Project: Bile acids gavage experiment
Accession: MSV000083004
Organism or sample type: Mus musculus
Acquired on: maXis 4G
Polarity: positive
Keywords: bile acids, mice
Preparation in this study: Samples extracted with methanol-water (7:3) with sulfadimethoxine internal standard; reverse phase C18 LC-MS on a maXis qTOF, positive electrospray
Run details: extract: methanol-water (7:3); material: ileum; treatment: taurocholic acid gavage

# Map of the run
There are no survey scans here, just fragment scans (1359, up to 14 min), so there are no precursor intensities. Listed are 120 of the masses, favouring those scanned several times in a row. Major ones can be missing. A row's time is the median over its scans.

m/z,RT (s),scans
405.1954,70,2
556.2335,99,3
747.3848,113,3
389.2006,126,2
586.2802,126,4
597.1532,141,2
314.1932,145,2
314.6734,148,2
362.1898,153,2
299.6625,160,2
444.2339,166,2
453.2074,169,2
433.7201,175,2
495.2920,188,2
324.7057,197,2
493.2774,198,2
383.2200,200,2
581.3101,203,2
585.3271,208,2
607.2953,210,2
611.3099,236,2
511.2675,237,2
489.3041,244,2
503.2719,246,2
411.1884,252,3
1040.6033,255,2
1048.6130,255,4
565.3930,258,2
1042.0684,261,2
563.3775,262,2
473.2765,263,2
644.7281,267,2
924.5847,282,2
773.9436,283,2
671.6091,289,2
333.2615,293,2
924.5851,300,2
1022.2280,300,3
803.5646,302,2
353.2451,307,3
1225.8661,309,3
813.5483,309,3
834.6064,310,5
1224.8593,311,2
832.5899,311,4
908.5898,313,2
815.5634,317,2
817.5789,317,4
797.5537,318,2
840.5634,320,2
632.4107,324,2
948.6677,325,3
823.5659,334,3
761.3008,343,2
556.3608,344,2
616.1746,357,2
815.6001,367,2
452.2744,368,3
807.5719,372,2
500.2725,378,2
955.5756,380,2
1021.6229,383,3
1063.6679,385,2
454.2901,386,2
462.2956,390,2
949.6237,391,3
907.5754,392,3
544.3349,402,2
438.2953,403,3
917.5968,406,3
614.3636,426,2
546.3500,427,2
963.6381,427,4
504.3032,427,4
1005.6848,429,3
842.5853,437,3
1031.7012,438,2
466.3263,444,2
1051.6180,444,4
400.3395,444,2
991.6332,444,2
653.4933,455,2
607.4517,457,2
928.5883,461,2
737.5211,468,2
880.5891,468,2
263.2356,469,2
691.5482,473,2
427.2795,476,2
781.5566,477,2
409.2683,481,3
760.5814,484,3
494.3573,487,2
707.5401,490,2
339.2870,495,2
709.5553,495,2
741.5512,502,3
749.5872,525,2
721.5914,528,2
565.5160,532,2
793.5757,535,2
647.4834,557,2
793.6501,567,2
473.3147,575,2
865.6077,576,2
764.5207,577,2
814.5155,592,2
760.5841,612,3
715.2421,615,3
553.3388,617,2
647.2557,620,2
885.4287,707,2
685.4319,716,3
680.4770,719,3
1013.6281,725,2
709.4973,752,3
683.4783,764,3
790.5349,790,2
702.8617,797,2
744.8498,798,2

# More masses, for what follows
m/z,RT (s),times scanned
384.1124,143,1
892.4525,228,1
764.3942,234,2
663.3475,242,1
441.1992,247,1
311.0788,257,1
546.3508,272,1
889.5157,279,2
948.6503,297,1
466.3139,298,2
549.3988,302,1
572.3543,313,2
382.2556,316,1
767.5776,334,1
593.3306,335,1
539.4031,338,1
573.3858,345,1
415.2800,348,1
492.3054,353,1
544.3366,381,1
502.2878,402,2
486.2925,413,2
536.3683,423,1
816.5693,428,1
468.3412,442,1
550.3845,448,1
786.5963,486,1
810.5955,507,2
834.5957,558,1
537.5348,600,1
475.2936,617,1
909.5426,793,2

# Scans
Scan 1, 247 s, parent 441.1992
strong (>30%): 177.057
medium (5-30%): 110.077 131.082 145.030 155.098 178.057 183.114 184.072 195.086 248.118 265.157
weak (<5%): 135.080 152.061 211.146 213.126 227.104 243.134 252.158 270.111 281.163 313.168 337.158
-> Likely Diferuloyl putrescine, COc1cc(C=CC(=O)NCCCCNC(=O)C=Cc2ccc(O)c(OC)c2)ccc1O or a close isomer (C24H28N2O6, [M+H]+).
Fragment ions:
131.082: C5H11N2O2+
135.080: C9H11O+
177.057: C13H7N+•
183.114: C9H15N2O2+
195.086: C7H15O6+
227.104: C10H15N2O4+
243.134: C11H19N2O4+
Possible structures for C24H28N2O6 [M+H]+ (probability):
Diferuloyl putrescine, COc1cc(C=CC(=O)NCCCCNC(=O)C=Cc2ccc(O)c(OC)c2)ccc1O 0.47
COc1ccc(C=CC(=O)NCCCCNC(=O)C=Cc2ccc(OC)c(O)c2)cc1O 0.13
not listed 0.40

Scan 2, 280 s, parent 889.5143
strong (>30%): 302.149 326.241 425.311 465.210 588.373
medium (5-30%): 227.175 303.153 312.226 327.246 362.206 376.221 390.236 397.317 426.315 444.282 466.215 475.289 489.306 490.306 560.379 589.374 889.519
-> Tentatively CC(C)CC(N)C(=O)NC(CC(C)C)C(=O)NC(C(=O)NC(C(=O)NC(Cc1ccc(O)cc1)C(=O)N1CCCC1C(=O)NC(Cc1c[nH]c2ccccc12)C(=O)O)C(C)C)C(C)C or a related isomer (C47H68N8O9, [M+H]+). Class: Polypeptides.
Fragment ions:
227.175: C12H23N2O2+
326.241: C12H32N5O5+
390.236: C16H32N5O6+
397.317: C21H41N4O3+
444.282: C20H38N5O6+
490.306: C30H40N3O3+
889.519: precursor

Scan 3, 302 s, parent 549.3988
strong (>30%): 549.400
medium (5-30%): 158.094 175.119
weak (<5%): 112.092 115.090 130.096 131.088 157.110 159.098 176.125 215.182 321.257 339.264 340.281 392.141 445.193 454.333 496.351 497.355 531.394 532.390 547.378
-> Likely Arg-UDCA, CC(CCC(=O)NC(CCCNC(=N)N)C(=O)O)C1CCC2C3C(O)CC4CC(O)CCC4(C)C3CCC12C or a close isomer (C30H52N4O5, [M+H]+). Class: Steroids and steroid derivatives.
Fragment ions:
175.119: C6H15N4O2+
339.264: C19H35N2O3+
454.333: C29H44NO3+
531.394: C30H51N4O4+ (loss of H2O)
549.400: precursor
Possible structures for C30H52N4O5 [M+H]+ (probability):
Arg-DCA, CC(CCC(=O)NC(CCCNC(=N)N)C(=O)O)C1CCC2C3CCC4CC(O)CCC4(C)C3CC(O)C12C 0.08
Arg-UDCA, CC(CCC(=O)NC(CCCNC(=N)N)C(=O)O)C1CCC2C3C(O)CC4CC(O)CCC4(C)C3CCC12C 0.08
not listed 0.84

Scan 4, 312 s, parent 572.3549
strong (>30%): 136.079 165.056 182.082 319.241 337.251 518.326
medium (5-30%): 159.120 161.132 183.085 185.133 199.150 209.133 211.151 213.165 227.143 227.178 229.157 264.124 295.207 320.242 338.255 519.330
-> [M+H]+ of Tyr-CA (C33H49NO7); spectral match. CC(CCC(=O)NC(Cc1ccc(O)cc1)C(=O)O)C1CCC2C3C(O)CC4CC(O)CCC4(C)C3CC(O)C12C.
Fragment ions:
161.132: C12H17+
182.082: C9H12NO3+ (*NC(Cc1ccc(O)cc1)C(=O)O)
185.133: C14H17+
209.133: C16H17+
213.165: C16H21+
227.143: C16H19O+
264.124: C14H18NO4+ (*C(C)CCC(=O)NC(Cc1ccc(O)cc1)C(=O)O)
295.207: C21H27O+
319.241: C24H31+
518.326: C33H44NO4+ (loss of 3 H2O)

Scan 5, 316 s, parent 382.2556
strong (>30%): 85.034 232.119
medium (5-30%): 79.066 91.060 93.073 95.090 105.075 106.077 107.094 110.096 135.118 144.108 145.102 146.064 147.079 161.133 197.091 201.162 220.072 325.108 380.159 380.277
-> Tentatively the lipid CAR 14:3;O (C21H35NO5, [M+H]+). A better scan would help confirm this.
Fragment ions:
110.096: C7H12N+
161.133: C12H17+
232.119: C10H18NO5+

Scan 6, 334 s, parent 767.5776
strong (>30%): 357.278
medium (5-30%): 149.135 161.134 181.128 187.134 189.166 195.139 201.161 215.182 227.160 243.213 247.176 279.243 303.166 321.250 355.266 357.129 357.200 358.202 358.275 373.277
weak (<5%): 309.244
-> Tentatively CC(CCC(=O)OC1CCC2(C)C(C1)CC(O)C1C2CCC2(C)C(C(C)CCC(=O)O)CCC12)C1CCC2C3C(O)CC4CC(O)CCC4(C)C3CCC12C or a related isomer (C48H78O7, [M+H]+). Class: Steroids and steroid derivatives.
Fragment ions:
187.134: C10H19O3+
309.244: C19H33O3+
357.278: C24H37O2+

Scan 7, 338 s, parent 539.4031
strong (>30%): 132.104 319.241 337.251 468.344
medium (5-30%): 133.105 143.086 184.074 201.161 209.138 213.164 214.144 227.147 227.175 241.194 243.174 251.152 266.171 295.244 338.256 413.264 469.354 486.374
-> Tentatively COC(=O)C(NC(=O)CCC(C)C1CCC2C3C(O)CC4CC(O)CCC4(C)C3CC(O)C12C)C(C)C or a related isomer (C30H51NO6, [M+NH4]+).

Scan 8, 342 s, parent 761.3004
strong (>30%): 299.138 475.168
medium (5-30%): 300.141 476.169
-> Tentatively Bilirubin glucuronide, C=CC1=C(C)C(=Cc2[nH]c(Cc3[nH]c(C=C4NC(=O)C(C)=C4C=C)c(C)c3CCC(=O)O)c(CCC(=O)OC3OC(C(=O)O)C(O)C(O)C3O)c2C)NC1=O or a related isomer (C39H44N4O12, [M+H]+). Class: Tetrapyrroles and derivatives.
Fragment ions:
299.138: C17H19N2O3+
Possible structures for C39H44N4O12 [M+H]+ (probability):
Bilirubin glucuronide, C=CC1=C(C)C(=Cc2[nH]c(Cc3[nH]c(C=C4NC(=O)C(C)=C4C=C)c(C)c3CCC(=O)O)c(CCC(=O)OC3OC(C(=O)O)C(O)C(O)C3O)c2C)NC1=O 0.23
mono(glucosyluronic acid)bilirubin, C=CC1=C(C)C(=Cc2[nH]c(Cc3[nH]c(C=C4NC(=O)C(C)=C4C=C)c(C)c3CCC(=O)OC3OC(C(=O)O)C(O)C(O)C3O)c(CCC(=O)O)c2C)NC1=O 0.21
C=CC1=C(C)C(=Cc2[nH]c(Cc3[nH]c(C=C4NC(=O)C(C)=C4C=C)c(C)c3CCC(=O)O)c(CCC(=O)OC3C(O)C(O)OC(C(=O)O)C3O)c2C)NC1=O 0.03
C=CC1=C(C)C(=Cc2[nH]c(Cc3[nH]c(C=C4NC(=O)C(C)=C4C=C)c(C)c3CCC(=O)O)c(CCC(=O)OC3C(O)OC(C(=O)O)C(O)C3O)c2C)NC1=O 0.03
not listed 0.50

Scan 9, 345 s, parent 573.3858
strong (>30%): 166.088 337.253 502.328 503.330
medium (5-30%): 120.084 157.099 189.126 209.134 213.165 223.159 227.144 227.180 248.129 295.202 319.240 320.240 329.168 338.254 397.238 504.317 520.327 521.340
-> Tentatively Phe-CA, CC(CCC(=O)NC(Cc1ccccc1)C(=O)O)C1CCC2C3C(O)CC4CC(O)CCC4(C)C3CC(O)C12C (C33H49NO6, [M+NH4]+). Class: Steroids and steroid derivatives.
Fragment ions:
213.165: C16H21+
227.144: C16H19O+
227.180: C17H23+
248.129: C14H18NO3+
295.202: C16H27N2O3+
319.240: C19H31N2O2+
337.253: C24H33O+
397.238: C25H33O4+
502.328: C30H46O6+•
521.340: C32H45N2O4+
Possible structures for C33H49NO6 [M+NH4]+ (probability):
Phe-CA, CC(CCC(=O)NC(Cc1ccccc1)C(=O)O)C1CCC2C3C(O)CC4CC(O)CCC4(C)C3CC(O)C12C 0.54
not listed 0.46

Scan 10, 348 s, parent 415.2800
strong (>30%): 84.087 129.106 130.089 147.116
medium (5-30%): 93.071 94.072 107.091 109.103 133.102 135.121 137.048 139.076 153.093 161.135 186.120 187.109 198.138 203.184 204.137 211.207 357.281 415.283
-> Tentatively Hyodeoxycholic acid, CC(CCC(=O)O)C1CCC2C3CC(O)C4CC(O)CCC4(C)C3CCC12C or a related isomer (C24H40O4, [M+Na]+). Much of the strong signal is not assigned to this ion.

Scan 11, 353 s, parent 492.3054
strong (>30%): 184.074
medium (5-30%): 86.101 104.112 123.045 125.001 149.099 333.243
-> Tentatively the lipid LPC 16:2 (C24H46NO7P, [M+H]+).
Fragment ions:
125.001: C2H6O4P+
184.074: C5H15NO4P+
333.243: C21H33O3+

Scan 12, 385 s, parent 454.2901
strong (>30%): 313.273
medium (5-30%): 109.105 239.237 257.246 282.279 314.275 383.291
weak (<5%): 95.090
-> Lipid: LPE 16:0 (C21H44NO7P, [M+H]+).
Fragment ions:
239.237: C16H31O+
282.279: C18H36NO+
313.273: C19H37O3+
383.291: C19H44O5P+ (loss of C2HNO2)

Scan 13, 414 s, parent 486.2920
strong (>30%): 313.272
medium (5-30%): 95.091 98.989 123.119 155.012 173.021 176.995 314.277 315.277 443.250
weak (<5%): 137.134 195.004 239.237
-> Tentatively the lipid LPE O-18:2 (C23H46NO6P, [M+Na]+). A better scan would help confirm this.
Fragment ions:
239.237: C16H31O+
313.272: C19H37O3+

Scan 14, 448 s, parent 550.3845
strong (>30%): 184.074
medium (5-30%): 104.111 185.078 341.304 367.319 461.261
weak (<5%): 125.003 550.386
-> Lipid LPC 20:1 (C28H56NO7P, [M+H]+); chains and positions are not fixed.
Fragment ions:
184.074: C5H15NO4P+
341.304: C21H41O3+
367.319: C23H43O3+
550.386: precursor

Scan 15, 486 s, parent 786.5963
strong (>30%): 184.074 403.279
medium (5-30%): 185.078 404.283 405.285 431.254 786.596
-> PC 36:2, C44H84NO8P, [M+H]+; phosphatidylcholine by its class-specific fragments.
Fragment ions:
184.074: C5H15NO4P+
431.254: C22H40O6P+
786.596: precursor

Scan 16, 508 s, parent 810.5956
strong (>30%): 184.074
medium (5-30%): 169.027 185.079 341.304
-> Lipid PC 38:4 (C46H84NO8P, [M+H]+); chains and positions are not fixed.
Fragment ions:
184.074: C5H15NO4P+
341.304: C21H41O3+

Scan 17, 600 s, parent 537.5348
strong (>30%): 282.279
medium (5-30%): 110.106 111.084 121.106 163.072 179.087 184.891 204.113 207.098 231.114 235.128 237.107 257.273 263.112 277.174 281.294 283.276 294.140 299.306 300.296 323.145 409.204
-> Tentatively N-[2-(hexadecanoylamino)ethyl]hexadecanamide, CCCCCCCCCCCCCCCC(=O)NCCNC(=O)CCCCCCCCCCCCCCC or a related isomer (C34H68N2O2, [M+H]+). Class: Fatty Acyls. A better scan would help confirm this.
Fragment ions:
282.279: C18H36NO+
299.306: C18H39N2O+

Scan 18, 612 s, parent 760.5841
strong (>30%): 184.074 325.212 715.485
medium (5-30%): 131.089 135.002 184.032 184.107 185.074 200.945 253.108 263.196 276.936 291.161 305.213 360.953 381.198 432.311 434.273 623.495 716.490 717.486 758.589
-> PC 34:1, C42H82NO8P, [M+H]+; phosphatidylcholine by its class-specific fragments.
Fragment ions:
184.074: C5H15NO4P+
253.108: C13H17O5+
291.161: C17H23O4+
305.213: C19H29O3+
325.212: C15H34O5P+

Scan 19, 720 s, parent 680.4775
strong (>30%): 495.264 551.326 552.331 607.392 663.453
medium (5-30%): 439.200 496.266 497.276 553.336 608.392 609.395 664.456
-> [M+NH4]+ of C42H63O4P, probably Tris(2,4-di-tert-butylphenyl)phosphate, CC(C)(C)c1ccc(OP(=O)(Oc2ccc(C(C)(C)C)cc2C(C)(C)C)Oc2ccc(C(C)(C)C)cc2C(C)(C)C)c(C(C)(C)C)c1. Class: Organic phosphoric acids and derivatives.
Fragment ions:
551.326: C34H48O4P+
607.392: C38H56O4P+ (loss of C4H11N)
663.453: C42H64O4P+ (loss of NH3)
Possible structures for C42H63O4P [M+NH4]+ (probability):
Tris(2,4-di-tert-butylphenyl)phosphate, CC(C)(C)c1ccc(OP(=O)(Oc2ccc(C(C)(C)C)cc2C(C)(C)C)Oc2ccc(C(C)(C)C)cc2C(C)(C)C)c(C(C)(C)C)c1 0.80
not listed 0.20

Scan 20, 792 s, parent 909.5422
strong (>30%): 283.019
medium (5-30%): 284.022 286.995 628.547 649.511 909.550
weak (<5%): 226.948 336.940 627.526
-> Probably PI 38:4, C47H83O13P, as [M+Na]+.
Fragment ions:
283.019: C6H13NaO9P+

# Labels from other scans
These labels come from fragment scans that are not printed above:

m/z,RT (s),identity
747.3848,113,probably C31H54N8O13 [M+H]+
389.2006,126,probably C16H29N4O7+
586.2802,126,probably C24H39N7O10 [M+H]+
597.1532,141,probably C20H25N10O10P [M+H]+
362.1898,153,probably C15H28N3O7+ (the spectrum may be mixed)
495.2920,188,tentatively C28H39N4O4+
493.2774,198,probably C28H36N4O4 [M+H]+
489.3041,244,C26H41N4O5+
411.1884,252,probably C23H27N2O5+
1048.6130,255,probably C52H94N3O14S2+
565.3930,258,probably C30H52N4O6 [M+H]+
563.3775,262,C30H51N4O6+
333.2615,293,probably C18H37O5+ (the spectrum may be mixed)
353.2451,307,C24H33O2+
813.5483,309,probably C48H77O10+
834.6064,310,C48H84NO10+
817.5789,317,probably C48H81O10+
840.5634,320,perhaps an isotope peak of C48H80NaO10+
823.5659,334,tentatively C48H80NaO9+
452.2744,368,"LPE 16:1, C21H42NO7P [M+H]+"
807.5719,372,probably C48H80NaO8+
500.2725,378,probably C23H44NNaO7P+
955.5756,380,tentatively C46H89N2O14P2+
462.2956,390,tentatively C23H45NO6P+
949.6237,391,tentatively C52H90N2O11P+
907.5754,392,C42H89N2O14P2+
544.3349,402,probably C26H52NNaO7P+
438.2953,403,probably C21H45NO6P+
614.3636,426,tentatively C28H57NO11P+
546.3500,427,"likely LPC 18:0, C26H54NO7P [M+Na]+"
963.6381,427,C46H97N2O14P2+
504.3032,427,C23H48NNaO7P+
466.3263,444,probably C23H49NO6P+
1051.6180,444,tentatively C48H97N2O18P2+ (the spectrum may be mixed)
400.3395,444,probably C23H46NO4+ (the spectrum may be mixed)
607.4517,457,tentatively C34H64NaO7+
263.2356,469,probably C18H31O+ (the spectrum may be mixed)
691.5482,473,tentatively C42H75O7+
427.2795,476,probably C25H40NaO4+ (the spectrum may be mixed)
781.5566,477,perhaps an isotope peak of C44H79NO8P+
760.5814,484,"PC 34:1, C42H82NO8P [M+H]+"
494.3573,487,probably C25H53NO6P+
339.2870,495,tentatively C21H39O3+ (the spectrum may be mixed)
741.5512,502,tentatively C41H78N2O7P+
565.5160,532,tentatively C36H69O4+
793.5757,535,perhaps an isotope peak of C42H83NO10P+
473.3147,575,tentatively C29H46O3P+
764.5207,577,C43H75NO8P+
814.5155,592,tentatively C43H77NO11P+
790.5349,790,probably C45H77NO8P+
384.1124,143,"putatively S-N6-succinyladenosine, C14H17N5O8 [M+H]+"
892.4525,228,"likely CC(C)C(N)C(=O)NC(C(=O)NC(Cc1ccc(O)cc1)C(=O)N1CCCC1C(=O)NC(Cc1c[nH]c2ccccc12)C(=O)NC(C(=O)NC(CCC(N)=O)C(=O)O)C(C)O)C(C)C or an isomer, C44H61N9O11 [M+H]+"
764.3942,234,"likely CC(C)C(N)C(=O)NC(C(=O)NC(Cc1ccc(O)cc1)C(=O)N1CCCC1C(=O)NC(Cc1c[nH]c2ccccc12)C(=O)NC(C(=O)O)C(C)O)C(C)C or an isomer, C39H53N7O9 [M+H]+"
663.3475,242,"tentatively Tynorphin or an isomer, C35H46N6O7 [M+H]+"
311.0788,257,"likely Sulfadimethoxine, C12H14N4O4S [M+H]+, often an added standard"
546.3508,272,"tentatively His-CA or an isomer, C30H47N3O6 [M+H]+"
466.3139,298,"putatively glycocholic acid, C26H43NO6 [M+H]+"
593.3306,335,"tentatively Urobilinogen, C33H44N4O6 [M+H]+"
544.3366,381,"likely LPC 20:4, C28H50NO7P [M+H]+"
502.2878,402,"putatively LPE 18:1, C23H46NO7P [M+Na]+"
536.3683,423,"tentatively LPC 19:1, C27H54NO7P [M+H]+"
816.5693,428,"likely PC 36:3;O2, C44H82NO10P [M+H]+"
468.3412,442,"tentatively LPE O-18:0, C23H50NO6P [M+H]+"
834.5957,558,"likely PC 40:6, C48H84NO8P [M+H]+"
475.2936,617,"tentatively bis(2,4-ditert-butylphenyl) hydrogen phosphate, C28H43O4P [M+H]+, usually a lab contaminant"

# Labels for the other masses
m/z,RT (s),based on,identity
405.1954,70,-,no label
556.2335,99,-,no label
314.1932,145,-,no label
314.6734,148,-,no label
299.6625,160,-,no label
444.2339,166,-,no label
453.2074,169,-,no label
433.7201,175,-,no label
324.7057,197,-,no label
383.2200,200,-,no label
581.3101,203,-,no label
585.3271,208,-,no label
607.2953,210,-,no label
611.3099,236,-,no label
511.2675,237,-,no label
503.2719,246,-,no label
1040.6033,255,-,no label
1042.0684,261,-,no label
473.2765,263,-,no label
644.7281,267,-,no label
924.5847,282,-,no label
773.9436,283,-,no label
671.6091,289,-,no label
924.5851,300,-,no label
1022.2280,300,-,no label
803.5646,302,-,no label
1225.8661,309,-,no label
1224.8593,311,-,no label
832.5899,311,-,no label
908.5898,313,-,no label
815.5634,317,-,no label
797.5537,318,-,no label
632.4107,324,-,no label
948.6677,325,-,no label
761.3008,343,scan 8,"tentatively Bilirubin glucuronide or an isomer, C39H44N4O12 [M+H]+"
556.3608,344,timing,probably [M+H]+ of the molecule that gives 573.3858 (tentatively Phe-CA)
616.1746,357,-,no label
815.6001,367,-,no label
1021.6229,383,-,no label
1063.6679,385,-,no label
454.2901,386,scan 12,"LPE 16:0, C21H44NO7P [M+H]+"
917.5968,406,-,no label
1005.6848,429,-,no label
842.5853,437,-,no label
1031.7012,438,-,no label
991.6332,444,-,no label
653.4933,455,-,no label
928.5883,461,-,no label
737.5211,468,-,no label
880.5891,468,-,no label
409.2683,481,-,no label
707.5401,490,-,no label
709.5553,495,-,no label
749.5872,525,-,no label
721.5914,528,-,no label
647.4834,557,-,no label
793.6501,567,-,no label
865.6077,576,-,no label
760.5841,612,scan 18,"PC 34:1, C42H82NO8P [M+H]+"
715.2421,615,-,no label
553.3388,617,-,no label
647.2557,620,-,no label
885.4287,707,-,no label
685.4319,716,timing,"probably [M+Na]+ of the molecule that gives 680.4770 (likely Tris(2,4-di-tert-butylphenyl)phosphate), usually a lab contaminant"
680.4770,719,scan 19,"likely Tris(2,4-di-tert-butylphenyl)phosphate, C42H63O4P [M+NH4]+, usually a lab contaminant"
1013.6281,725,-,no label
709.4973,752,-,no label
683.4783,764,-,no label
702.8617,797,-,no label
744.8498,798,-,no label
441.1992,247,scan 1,"likely Diferuloyl putrescine or an isomer, C24H28N2O6 [M+H]+"
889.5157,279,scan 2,"tentatively CC(C)CC(N)C(=O)NC(CC(C)C)C(=O)NC(C(=O)NC(C(=O)NC(Cc1ccc(O)cc1)C(=O)N1CCCC1C(=O)NC(Cc1c[nH]c2ccccc12)C(=O)O)C(C)C)C(C)C or an isomer, C47H68N8O9 [M+H]+"
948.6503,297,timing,probably [2M+NH4]+ of the molecule that gives 466.3139 (putatively glycocholic acid)
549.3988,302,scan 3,"likely Arg-UDCA or an isomer, C30H52N4O5 [M+H]+"
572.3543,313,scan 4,"putatively Tyr-CA, C33H49NO7 [M+H]+"
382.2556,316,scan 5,"tentatively CAR 14:3;O, C21H35NO5 [M+H]+"
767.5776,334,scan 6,"tentatively CC(CCC(=O)OC1CCC2(C)C(C1)CC(O)C1C2CCC2(C)C(C(C)CCC(=O)O)CCC12)C1CCC2C3C(O)CC4CC(O)CCC4(C)C3CCC12C or an isomer, C48H78O7 [M+H]+"
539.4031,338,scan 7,"tentatively COC(=O)C(NC(=O)CCC(C)C1CCC2C3C(O)CC4CC(O)CCC4(C)C3CC(O)C12C)C(C)C or an isomer, C30H51NO6 [M+NH4]+"
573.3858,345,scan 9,"tentatively Phe-CA, C33H49NO6 [M+NH4]+"
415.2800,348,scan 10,"tentatively Hyodeoxycholic acid or an isomer, C24H40O4 [M+Na]+ (the spectrum may be mixed)"
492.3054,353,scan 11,"tentatively LPC 16:2, C24H46NO7P [M+H]+"
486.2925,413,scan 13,"tentatively LPE O-18:2, C23H46NO6P [M+Na]+"
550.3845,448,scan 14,"LPC 20:1, C28H56NO7P [M+H]+"
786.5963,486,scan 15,"PC 36:2, C44H84NO8P [M+H]+"
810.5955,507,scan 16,"PC 38:4, C46H84NO8P [M+H]+"
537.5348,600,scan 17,"tentatively N-[2-(hexadecanoylamino)ethyl]hexadecanamide or an isomer, C34H68N2O2 [M+H]+, usually a lab contaminant"
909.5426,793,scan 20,"likely PI 38:4, C47H83O13P [M+Na]+"

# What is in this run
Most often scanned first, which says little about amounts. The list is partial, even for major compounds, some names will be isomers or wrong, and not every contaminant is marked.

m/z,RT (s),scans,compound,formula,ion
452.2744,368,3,LPE 16:1,C21H42NO7P,[M+H]+
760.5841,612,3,PC 34:1,C42H82NO8P,[M+H]+
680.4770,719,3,"likely Tris(2,4-di-tert-butylphenyl)phosphate, usually a lab contaminant",C42H63O4P,[M+NH4]+
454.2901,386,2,LPE 16:0,C21H44NO7P,[M+H]+
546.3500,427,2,likely LPC 18:0,C26H54NO7P,[M+Na]+
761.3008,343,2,tentatively Bilirubin glucuronide or an isomer,C39H44N4O12,[M+H]+
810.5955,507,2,PC 38:4,C46H84NO8P,[M+H]+
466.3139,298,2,putatively glycocholic acid,C26H43NO6,[M+H]+
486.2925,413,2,tentatively LPE O-18:2,C23H46NO6P,[M+Na]+
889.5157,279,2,tentatively CC(C)CC(N)C(=O)NC(CC(C)C)C(=O)NC(C(=O)NC(C(=O)NC(Cc1ccc(O)cc1)C(=O)N1CCCC1C(=O)NC(Cc1c[nH]c2ccccc12)C(=O)O)C(C)C)C(C)C or an isomer,C47H68N8O9,[M+H]+
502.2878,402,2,putatively LPE 18:1,C23H46NO7P,[M+Na]+
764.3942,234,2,likely CC(C)C(N)C(=O)NC(C(=O)NC(Cc1ccc(O)cc1)C(=O)N1CCCC1C(=O)NC(Cc1c[nH]c2ccccc12)C(=O)NC(C(=O)O)C(C)O)C(C)C or an isomer,C39H53N7O9,[M+H]+
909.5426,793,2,likely PI 38:4,C47H83O13P,[M+Na]+
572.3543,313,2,putatively Tyr-CA,C33H49NO7,[M+H]+
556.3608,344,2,tentatively Phe-CA,C33H49NO6,probably [M+H]+
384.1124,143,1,putatively S-N6-succinyladenosine,C14H17N5O8,[M+H]+
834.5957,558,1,likely PC 40:6,C48H84NO8P,[M+H]+
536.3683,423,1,tentatively LPC 19:1,C27H54NO7P,[M+H]+
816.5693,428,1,likely PC 36:3;O2,C44H82NO10P,[M+H]+
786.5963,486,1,PC 36:2,C44H84NO8P,[M+H]+
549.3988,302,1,likely Arg-UDCA or an isomer,C30H52N4O5,[M+H]+
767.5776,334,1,tentatively CC(CCC(=O)OC1CCC2(C)C(C1)CC(O)C1C2CCC2(C)C(C(C)CCC(=O)O)CCC12)C1CCC2C3C(O)CC4CC(O)CCC4(C)C3CCC12C or an isomer,C48H78O7,[M+H]+
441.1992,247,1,likely Diferuloyl putrescine or an isomer,C24H28N2O6,[M+H]+
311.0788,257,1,"likely Sulfadimethoxine, often an added standard",C12H14N4O4S,[M+H]+
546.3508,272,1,tentatively His-CA or an isomer,C30H47N3O6,[M+H]+
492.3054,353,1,tentatively LPC 16:2,C24H46NO7P,[M+H]+
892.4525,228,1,likely CC(C)C(N)C(=O)NC(C(=O)NC(Cc1ccc(O)cc1)C(=O)N1CCCC1C(=O)NC(Cc1c[nH]c2ccccc12)C(=O)NC(C(=O)NC(CCC(N)=O)C(=O)O)C(C)O)C(C)C or an isomer,C44H61N9O11,[M+H]+
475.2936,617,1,"tentatively bis(2,4-ditert-butylphenyl) hydrogen phosphate, usually a lab contaminant",C28H43O4P,[M+H]+
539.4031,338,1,tentatively COC(=O)C(NC(=O)CCC(C)C1CCC2C3C(O)CC4CC(O)CCC4(C)C3CC(O)C12C)C(C)C or an isomer,C30H51NO6,[M+NH4]+
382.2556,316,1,tentatively CAR 14:3;O,C21H35NO5,[M+H]+
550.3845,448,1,LPC 20:1,C28H56NO7P,[M+H]+
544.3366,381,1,likely LPC 20:4,C28H50NO7P,[M+H]+
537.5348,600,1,"tentatively N-[2-(hexadecanoylamino)ethyl]hexadecanamide or an isomer, usually a lab contaminant",C34H68N2O2,[M+H]+
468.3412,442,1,tentatively LPE O-18:0,C23H50NO6P,[M+H]+
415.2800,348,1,tentatively Hyodeoxycholic acid or an isomer (the spectrum may be mixed),C24H40O4,[M+Na]+
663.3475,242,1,tentatively Tynorphin or an isomer,C35H46N6O7,[M+H]+
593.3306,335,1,tentatively Urobilinogen,C33H44N4O6,[M+H]+